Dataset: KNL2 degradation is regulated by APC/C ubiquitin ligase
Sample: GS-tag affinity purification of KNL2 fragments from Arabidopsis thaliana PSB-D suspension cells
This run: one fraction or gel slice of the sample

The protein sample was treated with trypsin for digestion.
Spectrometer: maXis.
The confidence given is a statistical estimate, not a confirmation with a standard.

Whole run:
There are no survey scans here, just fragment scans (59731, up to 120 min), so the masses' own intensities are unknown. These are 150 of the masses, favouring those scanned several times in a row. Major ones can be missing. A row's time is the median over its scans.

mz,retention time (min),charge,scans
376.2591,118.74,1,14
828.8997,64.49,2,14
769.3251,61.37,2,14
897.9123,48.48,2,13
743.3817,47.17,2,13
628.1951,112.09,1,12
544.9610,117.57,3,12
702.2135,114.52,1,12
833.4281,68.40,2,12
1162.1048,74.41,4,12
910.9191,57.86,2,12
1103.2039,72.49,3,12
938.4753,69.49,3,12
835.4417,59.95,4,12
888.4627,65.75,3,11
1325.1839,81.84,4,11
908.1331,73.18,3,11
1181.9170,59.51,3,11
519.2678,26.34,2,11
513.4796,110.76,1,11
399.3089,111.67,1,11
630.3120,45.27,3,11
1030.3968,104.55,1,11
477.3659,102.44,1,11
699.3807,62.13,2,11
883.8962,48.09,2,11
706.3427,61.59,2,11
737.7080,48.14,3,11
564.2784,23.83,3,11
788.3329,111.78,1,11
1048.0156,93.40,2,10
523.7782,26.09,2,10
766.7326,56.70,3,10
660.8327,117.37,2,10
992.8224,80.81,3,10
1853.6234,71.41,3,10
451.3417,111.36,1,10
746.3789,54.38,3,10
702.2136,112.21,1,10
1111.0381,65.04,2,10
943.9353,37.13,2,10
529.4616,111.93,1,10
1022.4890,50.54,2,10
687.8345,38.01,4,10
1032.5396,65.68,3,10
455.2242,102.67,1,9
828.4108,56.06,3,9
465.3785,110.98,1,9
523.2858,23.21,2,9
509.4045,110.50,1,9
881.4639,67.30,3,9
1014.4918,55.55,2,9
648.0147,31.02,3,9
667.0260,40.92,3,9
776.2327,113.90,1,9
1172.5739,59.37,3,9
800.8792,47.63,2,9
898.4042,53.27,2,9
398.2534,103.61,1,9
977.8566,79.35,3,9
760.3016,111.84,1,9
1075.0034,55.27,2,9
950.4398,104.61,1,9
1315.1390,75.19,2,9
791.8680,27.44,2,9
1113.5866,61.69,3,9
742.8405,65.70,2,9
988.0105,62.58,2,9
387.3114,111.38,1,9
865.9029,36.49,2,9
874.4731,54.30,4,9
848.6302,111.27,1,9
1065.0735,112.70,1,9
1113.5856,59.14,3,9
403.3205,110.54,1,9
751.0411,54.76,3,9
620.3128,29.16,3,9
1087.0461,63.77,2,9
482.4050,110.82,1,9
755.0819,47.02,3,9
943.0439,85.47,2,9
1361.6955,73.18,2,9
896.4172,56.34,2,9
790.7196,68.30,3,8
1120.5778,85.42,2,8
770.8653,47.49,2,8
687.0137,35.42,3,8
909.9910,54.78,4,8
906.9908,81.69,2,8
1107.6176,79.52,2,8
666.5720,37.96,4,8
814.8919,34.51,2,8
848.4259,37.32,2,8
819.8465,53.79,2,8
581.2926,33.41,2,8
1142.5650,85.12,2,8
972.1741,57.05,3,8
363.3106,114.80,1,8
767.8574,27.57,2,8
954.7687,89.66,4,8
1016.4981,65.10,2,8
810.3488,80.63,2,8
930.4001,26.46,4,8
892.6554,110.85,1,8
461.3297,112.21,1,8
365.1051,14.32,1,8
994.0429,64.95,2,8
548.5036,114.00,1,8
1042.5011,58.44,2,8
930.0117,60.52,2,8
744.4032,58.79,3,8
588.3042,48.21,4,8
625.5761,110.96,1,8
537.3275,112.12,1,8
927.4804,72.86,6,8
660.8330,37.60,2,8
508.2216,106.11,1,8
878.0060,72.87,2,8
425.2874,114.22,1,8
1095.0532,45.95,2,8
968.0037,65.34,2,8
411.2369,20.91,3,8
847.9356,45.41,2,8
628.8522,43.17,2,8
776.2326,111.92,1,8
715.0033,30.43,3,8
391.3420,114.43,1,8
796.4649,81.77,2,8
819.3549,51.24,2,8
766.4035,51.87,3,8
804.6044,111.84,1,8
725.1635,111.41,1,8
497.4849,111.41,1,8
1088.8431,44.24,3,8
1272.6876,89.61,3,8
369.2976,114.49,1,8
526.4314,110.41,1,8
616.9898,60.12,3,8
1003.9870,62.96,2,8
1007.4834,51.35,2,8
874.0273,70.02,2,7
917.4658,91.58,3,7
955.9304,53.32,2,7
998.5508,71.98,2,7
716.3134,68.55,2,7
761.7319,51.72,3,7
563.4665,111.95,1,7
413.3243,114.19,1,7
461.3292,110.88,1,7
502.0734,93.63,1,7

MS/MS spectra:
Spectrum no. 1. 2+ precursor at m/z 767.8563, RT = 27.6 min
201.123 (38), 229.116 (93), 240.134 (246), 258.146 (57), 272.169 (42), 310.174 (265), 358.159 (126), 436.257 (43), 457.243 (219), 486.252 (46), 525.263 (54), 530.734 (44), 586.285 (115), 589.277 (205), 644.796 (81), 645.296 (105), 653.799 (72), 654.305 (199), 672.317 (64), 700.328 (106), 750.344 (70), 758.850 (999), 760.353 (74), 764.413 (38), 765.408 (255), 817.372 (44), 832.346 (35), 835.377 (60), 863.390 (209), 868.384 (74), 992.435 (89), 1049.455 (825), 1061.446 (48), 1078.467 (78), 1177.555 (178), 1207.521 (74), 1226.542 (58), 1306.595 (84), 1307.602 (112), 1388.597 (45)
Candidate peptides:
1. EVEKGEYNEFYK - very high, 99%
Identified fragments:
- a_2+, 201.123
- b_2+, 229.116
- internal EK-H2O, 240.134
- internal EK, 258.146
- y_2+, 310.174
- b_3+, 358.159
- y_3+, 457.243
- b_4+, 486.252
- b_5-H2O+, 525.263
- b_9-H2O++, 530.734
- y_4+, 586.285
- y_9++, 589.277
- y_10-H2O++, 644.796
- y_10-H2O++ M+1, 645.296
- y_10++, 653.799
- b_6-H2O+, 654.305
- b_6+, 672.317
- y_5+, 700.328
- p-H2O++, 758.850
- b_7-H2O+, 817.372
- b_7+, 835.377
- y_6+, 863.390
- y_7+, 992.435
- y_8+, 1049.455
- b_9-NH3+, 1061.446
- b_9+, 1078.467
- y_9+, 1177.555
- b_10-H2O+, 1207.521
- y_10+, 1306.595
- y_10+ M+1, 1307.602
- b_11+, 1388.597

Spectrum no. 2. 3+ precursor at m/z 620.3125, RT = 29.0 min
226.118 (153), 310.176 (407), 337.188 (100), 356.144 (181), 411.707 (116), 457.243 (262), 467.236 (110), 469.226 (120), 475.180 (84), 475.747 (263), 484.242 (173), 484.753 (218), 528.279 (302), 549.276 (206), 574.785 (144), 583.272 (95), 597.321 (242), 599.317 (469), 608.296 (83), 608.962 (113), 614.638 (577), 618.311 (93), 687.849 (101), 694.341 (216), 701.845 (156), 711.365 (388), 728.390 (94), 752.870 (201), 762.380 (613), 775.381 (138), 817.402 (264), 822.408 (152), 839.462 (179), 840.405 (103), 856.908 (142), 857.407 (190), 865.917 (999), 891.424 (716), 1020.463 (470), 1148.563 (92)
Candidate peptides:
1. KPEEINKEEYAAFYK - very high, 99%
Identified fragments:
- y_2+, 310.176
- b_3-H2O+, 337.188
- internal PEE, 356.144
- y_3+, 457.243
- internal PEEI, 469.226
- b_8-H2O++, 475.747
- b_4+, 484.242
- b_8++, 484.753
- y_4+, 528.279
- b_9++, 549.276
- y_9++, 574.785
- internal PEEIN, 583.272
- b_5+, 597.321
- y_5+, 599.317
- p-NH3+++, 614.638
- b_6-NH3+, 694.341
- b_12++, 701.845
- b_6+, 711.365
- y_12++, 752.870
- y_6+, 762.380
- b_13++, 775.381
- b_7+, 839.462
- b_14++, 856.908
- y_14-NH3++, 857.407
- y_14++, 865.917
- y_7+, 891.424
- y_8+, 1020.463
- y_9+, 1148.563

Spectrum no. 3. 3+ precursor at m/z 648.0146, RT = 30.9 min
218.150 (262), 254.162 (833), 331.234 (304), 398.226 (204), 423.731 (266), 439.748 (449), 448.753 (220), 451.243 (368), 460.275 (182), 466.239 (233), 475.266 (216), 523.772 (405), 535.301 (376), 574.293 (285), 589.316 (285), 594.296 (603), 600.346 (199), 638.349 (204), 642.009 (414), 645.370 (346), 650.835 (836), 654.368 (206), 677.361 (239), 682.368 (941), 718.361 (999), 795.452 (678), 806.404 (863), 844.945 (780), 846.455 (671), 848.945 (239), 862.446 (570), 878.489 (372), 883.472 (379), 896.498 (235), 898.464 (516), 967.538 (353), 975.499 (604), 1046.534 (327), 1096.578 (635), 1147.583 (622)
Candidate peptides:
1. PRPPSFLTAEKEEEIAK - very high, 99%
Identified fragments:
- y_2+, 218.150
- b_2+, 254.162
- y_3+, 331.234
- b_7++, 398.226
- y_7++, 423.731
- b_8-H2O++, 439.748
- b_8++, 448.753
- y_4+, 460.275
- b_9-H2O++, 475.266
- y_9++, 523.772
- b_5+, 535.301
- y_10++, 574.293
- y_5+, 589.316
- p-H2O+++, 642.009
- a_6+, 654.368
- b_12++, 677.361
- b_6+, 682.368
- y_6+, 718.361
- b_7+, 795.452
- b_14++, 806.404
- y_15++, 844.945
- y_7+, 846.455
- b_8-H2O+, 878.489
- b_8+, 896.498
- b_16++, 898.464
- b_9+, 967.538
- y_8+, 975.499
- y_9+, 1046.534
- b_10+, 1096.578
- y_10+, 1147.583

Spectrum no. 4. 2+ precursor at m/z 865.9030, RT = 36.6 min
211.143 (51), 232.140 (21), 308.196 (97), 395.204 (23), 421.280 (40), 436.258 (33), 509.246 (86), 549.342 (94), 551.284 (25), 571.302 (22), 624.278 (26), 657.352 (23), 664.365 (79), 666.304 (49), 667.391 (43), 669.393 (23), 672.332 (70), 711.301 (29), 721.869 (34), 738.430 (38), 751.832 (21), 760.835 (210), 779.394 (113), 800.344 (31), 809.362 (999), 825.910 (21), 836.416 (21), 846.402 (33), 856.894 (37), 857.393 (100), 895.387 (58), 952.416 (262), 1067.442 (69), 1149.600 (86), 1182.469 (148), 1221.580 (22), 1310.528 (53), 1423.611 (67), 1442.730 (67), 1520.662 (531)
Candidate peptides:
1. LPPLQDDGPSSDNYGR - very high, 99%
Identified fragments:
- b_2+, 211.143
- y_2+, 232.140
- b_3+, 308.196
- y_3+, 395.204
- b_4+, 421.280
- internal PPLQ, 436.258
- y_4+, 509.246
- b_5+, 549.342
- internal PPLQD, 551.284
- y_5+, 624.278
- b_6+, 664.365
- y_6+, 711.301
- y_14-H2O++, 751.832
- y_14++, 760.835
- b_7+, 779.394
- y_15++, 809.362
- b_8+, 836.416
- p-H2O++, 856.894
- p-NH3++, 857.393
- y_8+, 895.387
- y_9+, 952.416
- y_10+, 1067.442
- y_11+, 1182.469
- y_12+, 1310.528
- y_13+, 1423.611
- y_14+, 1520.662

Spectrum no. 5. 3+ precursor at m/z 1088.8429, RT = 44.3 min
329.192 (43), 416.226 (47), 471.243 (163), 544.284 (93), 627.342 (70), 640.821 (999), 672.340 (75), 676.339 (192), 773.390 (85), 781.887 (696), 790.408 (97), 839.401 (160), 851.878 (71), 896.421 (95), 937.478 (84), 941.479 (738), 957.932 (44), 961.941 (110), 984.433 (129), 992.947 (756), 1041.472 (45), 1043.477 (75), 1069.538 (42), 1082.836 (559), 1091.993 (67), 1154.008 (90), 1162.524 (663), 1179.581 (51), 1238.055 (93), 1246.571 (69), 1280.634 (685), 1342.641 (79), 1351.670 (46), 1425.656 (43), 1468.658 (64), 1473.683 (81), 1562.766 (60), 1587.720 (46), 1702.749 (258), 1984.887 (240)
Candidate peptides:
1. VREELYFQNYMNDPNAPGGQPATQQSGPR - very high, 99%
Identified fragments:
- y_3+, 329.192
- y_4+, 416.226
- y_9++, 471.243
- y_5+, 544.284
- b_5+, 627.342
- y_13++, 640.821
- y_6+, 672.340
- y_14++, 676.339
- y_7+, 773.390
- y_16++, 781.887
- b_6+, 790.408
- y_17++, 839.401
- b_13++, 851.878
- y_18++, 896.421
- b_7+, 937.478
- y_9+, 941.479
- y_19++, 961.941
- b_16-NH3++, 984.433
- b_16++, 992.947
- b_17++, 1041.472
- y_20++, 1043.477
- y_10+, 1069.538
- p-H2O+++, 1082.836
- b_20-NH3++, 1154.008
- b_20++, 1162.524
- b_9+, 1179.581
- y_23++, 1238.055
- b_22++, 1246.571
- y_13+, 1280.634
- b_10+, 1342.641
- y_14+, 1351.670
- b_26++, 1468.658
- b_11+, 1473.683
- y_16+, 1562.766
- b_12+, 1587.720
- b_13+, 1702.749
- b_16+, 1984.887

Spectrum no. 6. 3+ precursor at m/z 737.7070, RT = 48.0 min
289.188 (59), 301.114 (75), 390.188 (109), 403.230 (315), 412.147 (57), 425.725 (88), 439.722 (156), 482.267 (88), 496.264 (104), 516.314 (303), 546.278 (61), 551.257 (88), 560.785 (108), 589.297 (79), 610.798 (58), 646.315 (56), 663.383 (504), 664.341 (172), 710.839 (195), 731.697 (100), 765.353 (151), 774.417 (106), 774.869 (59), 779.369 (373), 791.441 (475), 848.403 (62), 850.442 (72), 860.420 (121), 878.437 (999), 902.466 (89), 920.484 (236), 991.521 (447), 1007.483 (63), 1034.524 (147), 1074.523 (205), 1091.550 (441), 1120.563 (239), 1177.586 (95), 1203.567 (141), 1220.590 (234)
Candidate peptides:
1. LGEHNIDVLEGNEQFINAAK - very high, 99%
Identified fragments:
- y_3+, 289.188
- internal EGN, 301.114
- b_7++, 390.188
- y_4+, 403.230
- b_8++, 439.722
- b_9++, 496.264
- y_5+, 516.314
- y_10++, 546.278
- b_5+, 551.257
- b_10++, 560.785
- b_11++, 589.297
- y_11++, 610.798
- b_12++, 646.315
- y_6+, 663.383
- b_6+, 664.341
- b_13++, 710.839
- p-H2O+++, 731.697
- y_7-NH3+, 774.417
- b_14++, 774.869
- b_7+, 779.369
- y_7+, 791.441
- b_15++, 848.403
- a_8+, 850.442
- b_8-H2O+, 860.420
- b_8+, 878.437
- y_8-H2O+, 902.466
- y_8+, 920.484
- b_9+, 991.521
- y_9+, 1034.524
- y_10-NH3+, 1074.523
- y_10+, 1091.550
- b_10+, 1120.563
- b_11+, 1177.586
- y_11-NH3+, 1203.567
- y_11+, 1220.590

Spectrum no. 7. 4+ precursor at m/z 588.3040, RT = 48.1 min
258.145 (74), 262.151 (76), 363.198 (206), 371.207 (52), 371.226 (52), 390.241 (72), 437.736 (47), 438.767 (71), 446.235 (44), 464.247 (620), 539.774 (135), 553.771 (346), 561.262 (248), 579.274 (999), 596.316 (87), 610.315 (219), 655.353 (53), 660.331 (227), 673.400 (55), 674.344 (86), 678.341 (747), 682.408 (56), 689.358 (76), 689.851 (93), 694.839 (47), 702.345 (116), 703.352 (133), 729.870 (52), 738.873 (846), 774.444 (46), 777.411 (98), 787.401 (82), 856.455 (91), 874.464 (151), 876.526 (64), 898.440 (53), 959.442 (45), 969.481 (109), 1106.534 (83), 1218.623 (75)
Candidate peptides:
1. VGTLFHQDAHLWAPVVDTTSR - very high, 99%
Identified fragments:
- b_3+, 258.145
- y_2+, 262.151
- y_3+, 363.198
- internal LWA, 371.207
- b_4+, 371.226
- y_8++, 437.736
- y_4-H2O+, 446.235
- y_4+, 464.247
- b_10++, 553.771
- y_5-H2O+, 561.262
- y_5+, 579.274
- b_11++, 610.315
- b_6+, 655.353
- y_6-H2O+, 660.331
- y_6+, 678.341
- b_12-NH3++, 694.839
- b_12++, 703.352
- b_13-H2O++, 729.870
- b_13++, 738.873
- y_7+, 777.411
- b_14++, 787.401
- y_8-H2O+, 856.455
- y_8+, 874.464
- b_8+, 898.440
- b_9+, 969.481
- b_10+, 1106.534

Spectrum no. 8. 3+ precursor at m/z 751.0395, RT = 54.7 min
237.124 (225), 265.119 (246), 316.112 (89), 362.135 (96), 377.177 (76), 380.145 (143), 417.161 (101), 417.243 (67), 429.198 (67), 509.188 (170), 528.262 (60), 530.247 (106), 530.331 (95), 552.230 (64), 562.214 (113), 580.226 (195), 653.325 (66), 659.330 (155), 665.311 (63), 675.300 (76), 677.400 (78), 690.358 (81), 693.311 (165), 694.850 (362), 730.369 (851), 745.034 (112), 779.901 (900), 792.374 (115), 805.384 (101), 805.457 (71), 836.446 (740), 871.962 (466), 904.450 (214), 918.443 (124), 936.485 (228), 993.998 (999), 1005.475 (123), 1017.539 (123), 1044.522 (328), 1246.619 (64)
Candidate peptides:
1. YTDEALVAAAQLSHQYISDR - very high, 99%
Identified fragments:
- a_2+, 237.124
- b_2+, 265.119
- internal DEA, 316.112
- b_3-H2O+, 362.135
- y_3+, 377.177
- b_3+, 380.145
- internal TDEA, 417.161
- internal DEAL, 429.198
- b_4+, 509.188
- a_5+, 552.230
- b_5-H2O+, 562.214
- b_5+, 580.226
- y_5+, 653.325
- y_11++, 659.330
- a_6+, 665.311
- b_6-H2O+, 675.300
- b_6+, 693.311
- y_12++, 694.850
- y_13++, 730.369
- p-H2O+++, 745.034
- y_14++, 779.901
- b_7+, 792.374
- y_15++, 836.446
- y_16++, 871.962
- y_7+, 918.443
- y_17++, 936.485
- y_18++, 993.998
- y_19++, 1044.522

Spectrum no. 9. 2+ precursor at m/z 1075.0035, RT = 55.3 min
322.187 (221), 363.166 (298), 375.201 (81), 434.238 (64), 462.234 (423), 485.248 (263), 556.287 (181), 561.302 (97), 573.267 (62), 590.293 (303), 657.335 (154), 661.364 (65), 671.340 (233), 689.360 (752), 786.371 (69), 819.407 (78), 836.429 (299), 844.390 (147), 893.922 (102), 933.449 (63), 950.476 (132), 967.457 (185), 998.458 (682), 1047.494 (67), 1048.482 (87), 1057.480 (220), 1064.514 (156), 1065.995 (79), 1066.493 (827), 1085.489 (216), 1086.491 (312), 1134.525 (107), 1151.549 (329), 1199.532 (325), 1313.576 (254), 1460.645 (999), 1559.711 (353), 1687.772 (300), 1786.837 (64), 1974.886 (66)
Candidate peptides:
1. SQFVQVFNNSPDETAYFR - very high, 99%
Identified fragments:
- y_2+, 322.187
- b_3+, 363.166
- internal QFV, 375.201
- a_4+, 434.238
- b_4+, 462.234
- y_3+, 485.248
- y_4+, 556.287
- b_5-NH3+, 573.267
- b_5+, 590.293
- y_5+, 657.335
- a_6+, 661.364
- b_6+, 689.360
- y_6+, 786.371
- b_7-NH3+, 819.407
- b_7+, 836.429
- y_14++, 844.390
- y_15++, 893.922
- b_8-NH3+, 933.449
- b_8+, 950.476
- y_16++, 967.457
- y_8+, 998.458
- b_9-NH3+, 1047.494
- b_9+, 1064.514
- p-H2O++, 1065.995
- p-NH3++, 1066.493
- y_9+, 1085.489
- b_10-NH3+, 1134.525
- b_10+, 1151.549
- y_10+, 1199.532
- y_11+, 1313.576
- y_12+, 1460.645
- y_13+, 1559.711
- y_14+, 1687.772
- y_15+, 1786.837
- b_17+, 1974.886

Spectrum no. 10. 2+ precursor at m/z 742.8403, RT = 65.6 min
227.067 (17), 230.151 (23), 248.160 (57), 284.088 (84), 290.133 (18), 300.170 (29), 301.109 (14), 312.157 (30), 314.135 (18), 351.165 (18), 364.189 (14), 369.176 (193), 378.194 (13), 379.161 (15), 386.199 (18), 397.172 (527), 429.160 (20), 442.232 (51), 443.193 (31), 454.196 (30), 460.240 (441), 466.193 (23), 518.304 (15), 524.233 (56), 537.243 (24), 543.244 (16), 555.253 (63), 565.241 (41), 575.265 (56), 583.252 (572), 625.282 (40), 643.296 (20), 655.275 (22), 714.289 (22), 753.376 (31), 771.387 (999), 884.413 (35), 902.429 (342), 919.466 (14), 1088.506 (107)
Candidate peptides:
1. KTNEVM[Oxidation]NQEM[Oxidation]TK - high, 90%
Identified fragments:
- b_2+, 230.151
- y_2+, 248.160
- b_6-H2O++, 351.165
- y_4-CH4SO+, 460.240
- y_4+, 524.233

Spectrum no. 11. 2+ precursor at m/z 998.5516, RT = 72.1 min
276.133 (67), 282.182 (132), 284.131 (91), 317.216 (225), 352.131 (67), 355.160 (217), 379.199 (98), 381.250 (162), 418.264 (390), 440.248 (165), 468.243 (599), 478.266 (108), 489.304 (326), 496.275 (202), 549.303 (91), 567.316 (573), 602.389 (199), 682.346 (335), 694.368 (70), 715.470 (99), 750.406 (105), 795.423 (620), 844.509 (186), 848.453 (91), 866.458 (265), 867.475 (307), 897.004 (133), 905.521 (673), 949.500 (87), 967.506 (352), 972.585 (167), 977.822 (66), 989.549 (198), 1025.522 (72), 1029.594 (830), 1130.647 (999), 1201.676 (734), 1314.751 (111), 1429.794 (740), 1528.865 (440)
Candidate peptides:
1. DAPALVDLATGQEILATGIK - very high, 99%
Identified fragments:
- internal PAL, 282.182
- y_3+, 317.216
- b_4+, 355.160
- internal PALV, 381.250
- y_4+, 418.264
- a_5+, 440.248
- b_5+, 468.243
- y_5+, 489.304
- internal PALVD, 496.275
- b_6-H2O+, 549.303
- b_6+, 567.316
- y_6+, 602.389
- b_7+, 682.346
- y_7+, 715.470
- b_8+, 795.423
- y_8+, 844.509
- b_9-H2O+, 848.453
- b_9+, 866.458
- y_18-NH3++, 897.004
- y_18++, 905.521
- b_10-H2O+, 949.500
- b_10+, 967.506
- y_9+, 972.585
- p-H2O++, 989.549
- y_10+, 1029.594
- y_11+, 1130.647
- y_12+, 1201.676
- y_13+, 1314.751
- y_14+, 1429.794
- y_15+, 1528.865

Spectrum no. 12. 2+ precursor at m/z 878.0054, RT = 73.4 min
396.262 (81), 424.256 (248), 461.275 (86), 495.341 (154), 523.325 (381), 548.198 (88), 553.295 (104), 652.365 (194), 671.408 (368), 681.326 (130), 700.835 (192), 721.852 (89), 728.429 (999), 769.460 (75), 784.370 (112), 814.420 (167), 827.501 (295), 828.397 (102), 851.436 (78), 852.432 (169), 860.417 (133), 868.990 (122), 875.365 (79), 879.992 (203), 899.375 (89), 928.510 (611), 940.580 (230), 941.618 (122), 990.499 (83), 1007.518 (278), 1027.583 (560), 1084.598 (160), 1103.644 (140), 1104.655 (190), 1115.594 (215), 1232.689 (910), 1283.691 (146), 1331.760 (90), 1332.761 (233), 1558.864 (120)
Candidate peptides:
1. VPNLVEYLVGPLGSGLK - very high, 99%
Identified fragments:
- a_4+, 396.262
- b_4+, 424.256
- y_5+, 461.275
- b_5+, 523.325
- internal PNLVE, 553.295
- b_6+, 652.365
- y_7+, 671.408
- y_8+, 728.429
- y_9+, 827.501
- p-H2O++, 868.990
- b_8+, 928.510
- y_10+, 940.580
- b_9+, 1027.583
- b_10+, 1084.598
- y_11+, 1103.644
- y_11+ M+1, 1104.655
- y_12+, 1232.689
- y_13+, 1331.760
- y_15+, 1558.864

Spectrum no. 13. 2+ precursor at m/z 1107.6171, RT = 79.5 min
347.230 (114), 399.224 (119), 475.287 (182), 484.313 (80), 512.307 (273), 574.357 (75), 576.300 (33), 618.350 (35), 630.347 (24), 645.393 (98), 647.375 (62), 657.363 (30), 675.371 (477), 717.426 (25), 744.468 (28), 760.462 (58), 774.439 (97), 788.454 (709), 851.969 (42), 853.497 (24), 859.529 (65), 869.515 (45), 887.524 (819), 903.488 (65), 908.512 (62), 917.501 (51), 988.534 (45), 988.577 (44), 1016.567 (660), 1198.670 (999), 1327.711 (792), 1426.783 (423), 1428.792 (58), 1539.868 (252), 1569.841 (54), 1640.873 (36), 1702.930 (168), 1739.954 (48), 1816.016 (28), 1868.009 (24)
Candidate peptides:
1. GLEVLYLVEPIDEVAVQSLK - very high, 99%
Identified fragments:
- y_3+, 347.230
- b_4+, 399.224
- y_4+, 475.287
- a_5+, 484.313
- b_5+, 512.307
- y_5+, 574.357
- y_6+, 645.393
- a_6+, 647.375
- b_6-H2O+, 657.363
- b_6+, 675.371
- y_7+, 744.468
- a_7+, 760.462
- b_7+, 788.454
- y_15++, 851.969
- a_8+, 859.529
- b_8-H2O+, 869.515
- b_8+, 887.524
- y_16++, 908.512
- y_9+, 988.534
- a_9+, 988.577
- b_9+, 1016.567
- y_11+, 1198.670
- y_12+, 1327.711
- y_13+, 1426.783
- y_14+, 1539.868
- b_14+, 1569.841
- b_15+, 1640.873
- y_15+, 1702.930
- b_16+, 1739.954
- y_16+, 1816.016
- b_17+, 1868.009

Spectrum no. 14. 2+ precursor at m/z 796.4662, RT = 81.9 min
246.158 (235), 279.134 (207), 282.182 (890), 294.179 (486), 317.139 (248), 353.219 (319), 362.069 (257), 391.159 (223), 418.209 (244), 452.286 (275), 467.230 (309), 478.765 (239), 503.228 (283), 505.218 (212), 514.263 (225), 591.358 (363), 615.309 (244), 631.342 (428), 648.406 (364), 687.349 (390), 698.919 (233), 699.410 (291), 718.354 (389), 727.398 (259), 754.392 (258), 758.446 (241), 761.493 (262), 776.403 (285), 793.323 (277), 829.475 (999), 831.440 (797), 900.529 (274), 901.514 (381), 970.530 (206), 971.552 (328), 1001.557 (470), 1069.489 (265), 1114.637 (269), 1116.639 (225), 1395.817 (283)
Candidate peptides:
1. [Delta:H(2)C(2)]-AVPLALGLLC[Carbamidomethyl]ISNPK - high, 90%
Identified fragments:
- internal PLA, 282.182
- b_3+, 294.179
- internal PLALG, 452.286
- b_7+, 648.406
- y_6+, 718.354
- b_8+, 761.493
- y_7+, 831.440
- y_9+, 1001.557
- y_10+, 1114.637
- y_13+, 1395.817

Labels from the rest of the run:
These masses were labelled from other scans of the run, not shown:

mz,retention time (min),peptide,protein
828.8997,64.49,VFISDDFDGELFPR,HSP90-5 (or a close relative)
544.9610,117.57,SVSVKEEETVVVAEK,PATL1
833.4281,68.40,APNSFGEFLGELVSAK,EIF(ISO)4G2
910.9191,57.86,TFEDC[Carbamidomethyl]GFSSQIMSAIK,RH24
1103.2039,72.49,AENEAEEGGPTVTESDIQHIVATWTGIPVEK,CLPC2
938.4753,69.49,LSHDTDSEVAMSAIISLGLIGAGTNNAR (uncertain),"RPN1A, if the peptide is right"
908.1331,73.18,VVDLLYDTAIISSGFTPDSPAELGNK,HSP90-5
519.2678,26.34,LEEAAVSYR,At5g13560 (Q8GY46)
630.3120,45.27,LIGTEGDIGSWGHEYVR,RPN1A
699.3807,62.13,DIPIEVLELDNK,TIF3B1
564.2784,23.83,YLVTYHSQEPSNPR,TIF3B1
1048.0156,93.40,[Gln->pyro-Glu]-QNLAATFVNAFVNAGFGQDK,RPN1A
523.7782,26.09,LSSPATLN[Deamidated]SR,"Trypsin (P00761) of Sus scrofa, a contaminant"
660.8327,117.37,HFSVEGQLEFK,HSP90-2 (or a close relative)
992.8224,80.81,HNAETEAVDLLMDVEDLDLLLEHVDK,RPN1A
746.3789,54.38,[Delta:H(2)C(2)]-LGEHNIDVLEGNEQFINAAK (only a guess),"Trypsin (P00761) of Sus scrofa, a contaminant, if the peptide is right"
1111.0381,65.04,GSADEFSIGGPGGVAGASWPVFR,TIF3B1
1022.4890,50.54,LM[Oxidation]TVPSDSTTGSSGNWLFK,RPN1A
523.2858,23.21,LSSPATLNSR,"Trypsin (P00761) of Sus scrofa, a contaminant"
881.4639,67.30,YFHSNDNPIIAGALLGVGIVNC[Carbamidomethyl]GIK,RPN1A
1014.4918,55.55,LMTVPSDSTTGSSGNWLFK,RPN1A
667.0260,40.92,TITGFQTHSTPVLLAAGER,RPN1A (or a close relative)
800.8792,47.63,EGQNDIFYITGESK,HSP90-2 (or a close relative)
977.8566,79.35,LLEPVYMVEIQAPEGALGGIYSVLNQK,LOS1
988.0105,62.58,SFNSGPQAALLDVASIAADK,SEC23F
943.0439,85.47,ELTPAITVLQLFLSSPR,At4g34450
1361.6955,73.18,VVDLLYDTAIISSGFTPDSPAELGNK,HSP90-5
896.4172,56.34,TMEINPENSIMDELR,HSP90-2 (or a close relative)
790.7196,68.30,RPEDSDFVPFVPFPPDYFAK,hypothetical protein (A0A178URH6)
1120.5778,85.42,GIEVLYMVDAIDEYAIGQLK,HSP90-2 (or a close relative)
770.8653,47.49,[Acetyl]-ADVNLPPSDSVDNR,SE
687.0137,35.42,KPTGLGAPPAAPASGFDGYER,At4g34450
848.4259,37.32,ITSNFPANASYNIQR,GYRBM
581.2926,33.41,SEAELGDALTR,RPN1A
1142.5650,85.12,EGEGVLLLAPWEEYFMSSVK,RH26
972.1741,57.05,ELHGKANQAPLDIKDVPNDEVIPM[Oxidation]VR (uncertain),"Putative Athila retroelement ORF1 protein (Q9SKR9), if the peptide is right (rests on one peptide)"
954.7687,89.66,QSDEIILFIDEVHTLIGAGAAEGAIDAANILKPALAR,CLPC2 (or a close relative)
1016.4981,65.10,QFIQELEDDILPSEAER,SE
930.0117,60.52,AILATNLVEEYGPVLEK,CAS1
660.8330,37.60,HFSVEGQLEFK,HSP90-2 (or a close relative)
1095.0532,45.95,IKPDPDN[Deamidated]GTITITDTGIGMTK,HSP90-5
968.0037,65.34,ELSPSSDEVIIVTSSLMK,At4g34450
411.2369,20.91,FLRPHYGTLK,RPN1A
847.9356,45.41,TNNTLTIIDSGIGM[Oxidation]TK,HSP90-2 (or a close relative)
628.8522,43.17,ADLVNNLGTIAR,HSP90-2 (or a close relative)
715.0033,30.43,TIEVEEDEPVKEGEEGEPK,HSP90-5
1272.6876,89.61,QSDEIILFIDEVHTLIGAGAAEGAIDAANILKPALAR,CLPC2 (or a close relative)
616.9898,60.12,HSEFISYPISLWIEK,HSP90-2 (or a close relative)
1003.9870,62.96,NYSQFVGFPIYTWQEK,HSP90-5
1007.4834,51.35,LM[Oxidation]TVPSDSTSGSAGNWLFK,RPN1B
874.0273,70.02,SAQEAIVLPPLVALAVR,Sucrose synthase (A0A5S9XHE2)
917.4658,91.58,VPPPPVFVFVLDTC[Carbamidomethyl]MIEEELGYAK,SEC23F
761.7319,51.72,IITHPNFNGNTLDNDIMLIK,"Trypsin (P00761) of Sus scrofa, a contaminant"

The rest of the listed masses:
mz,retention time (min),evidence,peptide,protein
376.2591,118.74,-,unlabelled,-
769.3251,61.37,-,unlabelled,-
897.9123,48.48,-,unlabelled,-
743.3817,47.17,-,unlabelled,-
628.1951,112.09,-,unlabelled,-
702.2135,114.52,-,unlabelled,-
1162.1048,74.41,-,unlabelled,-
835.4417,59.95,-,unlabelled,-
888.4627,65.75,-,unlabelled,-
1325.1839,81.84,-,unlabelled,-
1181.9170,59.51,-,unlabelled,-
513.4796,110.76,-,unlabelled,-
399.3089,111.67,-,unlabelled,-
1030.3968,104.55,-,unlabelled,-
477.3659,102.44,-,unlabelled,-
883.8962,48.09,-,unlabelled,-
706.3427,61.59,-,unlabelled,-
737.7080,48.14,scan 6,LGEHNIDVLEGNEQFINAAK,"Trypsin (P00761) of Sus scrofa, a contaminant"
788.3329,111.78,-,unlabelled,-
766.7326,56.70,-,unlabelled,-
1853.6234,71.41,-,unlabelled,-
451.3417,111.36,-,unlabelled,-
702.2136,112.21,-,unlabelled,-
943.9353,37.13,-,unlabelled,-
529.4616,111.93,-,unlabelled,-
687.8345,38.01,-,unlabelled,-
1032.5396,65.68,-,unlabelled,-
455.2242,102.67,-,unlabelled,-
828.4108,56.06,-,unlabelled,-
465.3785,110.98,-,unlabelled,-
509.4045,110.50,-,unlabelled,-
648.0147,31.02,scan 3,PRPPSFLTAEKEEEIAK,TIF3B1
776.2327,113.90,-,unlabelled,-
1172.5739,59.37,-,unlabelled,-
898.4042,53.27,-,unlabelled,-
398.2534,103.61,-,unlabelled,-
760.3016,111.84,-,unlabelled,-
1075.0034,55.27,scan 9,SQFVQVFNNSPDETAYFR,SEC23F (or a close relative)
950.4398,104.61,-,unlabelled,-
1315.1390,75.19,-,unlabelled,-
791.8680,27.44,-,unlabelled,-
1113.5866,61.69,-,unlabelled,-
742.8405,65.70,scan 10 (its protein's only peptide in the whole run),KTNEVM[Oxidation]NQEM[Oxidation]TK,hypothetical protein (A0A7G2EKM3) (rests on one peptide)
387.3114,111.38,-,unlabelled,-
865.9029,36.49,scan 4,LPPLQDDGPSSDNYGR,RH3
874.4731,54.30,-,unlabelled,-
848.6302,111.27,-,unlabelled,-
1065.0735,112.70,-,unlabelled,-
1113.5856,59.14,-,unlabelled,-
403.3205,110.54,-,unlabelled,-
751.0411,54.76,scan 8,YTDEALVAAAQLSHQYISDR,CLPC2
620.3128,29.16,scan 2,KPEEINKEEYAAFYK,HSP90-2 (or a close relative)
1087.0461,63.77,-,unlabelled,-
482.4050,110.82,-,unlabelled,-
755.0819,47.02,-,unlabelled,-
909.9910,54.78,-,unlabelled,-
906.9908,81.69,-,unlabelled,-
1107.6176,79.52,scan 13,GLEVLYLVEPIDEVAVQSLK,HSP90-6
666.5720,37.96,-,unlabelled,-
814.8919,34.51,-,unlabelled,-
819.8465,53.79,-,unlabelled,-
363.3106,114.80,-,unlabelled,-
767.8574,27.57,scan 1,EVEKGEYNEFYK,HSP90-5
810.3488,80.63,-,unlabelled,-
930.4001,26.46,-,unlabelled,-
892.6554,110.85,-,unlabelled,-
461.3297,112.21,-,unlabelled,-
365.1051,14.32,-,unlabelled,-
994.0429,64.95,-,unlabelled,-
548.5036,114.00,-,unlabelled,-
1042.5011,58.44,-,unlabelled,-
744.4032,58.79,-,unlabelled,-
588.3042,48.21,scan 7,VGTLFHQDAHLWAPVVDTTSR,P5CSB
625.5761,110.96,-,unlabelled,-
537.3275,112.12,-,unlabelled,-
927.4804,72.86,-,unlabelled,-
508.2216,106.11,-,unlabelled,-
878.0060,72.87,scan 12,VPNLVEYLVGPLGSGLK,BETAA-AD
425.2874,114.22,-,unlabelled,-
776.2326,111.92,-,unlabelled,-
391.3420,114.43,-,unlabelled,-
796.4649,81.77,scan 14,[Delta:H(2)C(2)]-AVPLALGLLC[Carbamidomethyl]ISNPK,RPN1A (or a close relative)
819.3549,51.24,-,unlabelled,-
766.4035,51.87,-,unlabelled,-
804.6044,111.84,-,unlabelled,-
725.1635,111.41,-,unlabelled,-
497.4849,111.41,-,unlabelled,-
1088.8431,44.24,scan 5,VREELYFQNYMNDPNAPGGQPATQQSGPR,SE
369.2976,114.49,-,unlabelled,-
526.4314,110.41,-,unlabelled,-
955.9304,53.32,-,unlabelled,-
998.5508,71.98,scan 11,DAPALVDLATGQEILATGIK,At5g08670 (or a close relative)
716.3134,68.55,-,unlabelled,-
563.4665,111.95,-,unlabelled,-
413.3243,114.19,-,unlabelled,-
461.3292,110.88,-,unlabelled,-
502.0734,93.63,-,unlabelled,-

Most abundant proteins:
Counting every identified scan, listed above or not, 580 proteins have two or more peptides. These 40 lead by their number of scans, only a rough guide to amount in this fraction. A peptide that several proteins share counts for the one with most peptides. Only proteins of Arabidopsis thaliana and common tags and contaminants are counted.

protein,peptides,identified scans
"26S proteasome non-ATPase regulatory subunit 2 homolog A (RPN1A, Q9SIV2)",121,787
"Heat shock protein 90-5, chloroplastic (HSP90-5, Q9SIF2)",78,551
"Heat shock protein 90-2 (HSP90-2, P55737)",67,465
"Eukaryotic translation initiation factor 3 subunit B (TIF3B1, Q9C5Z1)",82,452
"Elongation factor 2 (LOS1, Q9ASR1)",66,345
"Coatomer subunit gamma (At4g34450, Q0WW26)",58,332
"Chaperone protein ClpC2, chloroplastic (CLPC2, Q9SXJ7)",60,300
"26S proteasome non-ATPase regulatory subunit 2 homolog B (RPN1B, Q6XJG8)",48,287
"Serrate RNA effector molecule (SE, Q9ZVD0)",42,252
"Protein transport protein SEC23 F (SEC23F, Q8VXX0)",55,233
"Heat shock protein 90-6, mitochondrial (HSP90-6, F4JFN3)",43,217
"Beta-galactosidase (lacZ, P00722, Escherichia coli)",6,193
"Importin N-terminal domain-containing protein (AXX17_At3g08520, A0A178V8H5)",43,186
"Delta-1-pyrroline-5-carboxylate synthase B (P5CSB, P54888)",33,146
"Eukaryotic translation initiation factor isoform 4G-2 (EIF(ISO)4G2, O82233)",34,140
"Protein transport protein SEC23 B (SEC23B, Q8H0S3)",43,137
"Cycloartenol synthase (CAS1, P38605)",28,136
"Trypsin (P00761, Sus scrofa), a common contaminant",19,134
"DEAD-box ATP-dependent RNA helicase 26 (RH26, Q9FNM7)",26,131
"Patellin-1 (PATL1, Q56WK6)",30,128
"Phospholipase D alpha 1 (PLDALPHA1, Q38882)",33,126
"Acetyl-coenzyme A carboxylase carboxyl transferase subunit alpha, chloroplastic (CAC3, Q9LD43)",31,120
"DEAD-box ATP-dependent RNA helicase 3, chloroplastic (RH3, Q8L7S8)",32,118
"ABC transporter F family member 4 (ABCF4, Q9M1H3)",24,117
"Endoplasmin homolog (HSP90-7, Q9STX5)",31,115
"Elongation factor 1-alpha 1 (A1, P0DH99)",20,112
"Vesicle-fusing ATPase (NSF, Q9M0Y8)",33,105
"Importin subunit beta-1 (KPNB1, Q9FJD4)",29,103
"Cell division control protein 48 homolog A (CDC48A, P54609)",30,102
"Signal recognition particle subunit SRP72 (At1g67680, Q9FXD4)",25,94
"Dynamin-related protein 3B (DRP3B, Q8LFT2)",29,91
"Keratin, type II cytoskeletal 1 (KRT1, P04264, Homo sapiens), a common contaminant",25,91
"Translation initiation factor eIF2B subunit epsilon (AXX17_At2g31540, A0A178W1Q6)",23,91
"ABC transporter F family member 3 (ABCF3, Q8H0V6)",29,90
"Pre-mRNA-processing factor 39-1 (PRP39-1, Q93ZR3)",24,89
"DNA replication licensing factor MCM7 (MCM7, P43299)",30,87
"Protein VAC14 homolog (VAC14, Q9ZU97)",28,85
"Long chain acyl-CoA synthetase 8 (LACS8, Q9SJD4)",22,84
"Eukaryotic translation initiation factor isoform 4G-1 (EIF(ISO)4G1, Q93ZT6)",30,81
"Transportin-1 (TRN1, Q8H0U4)",30,80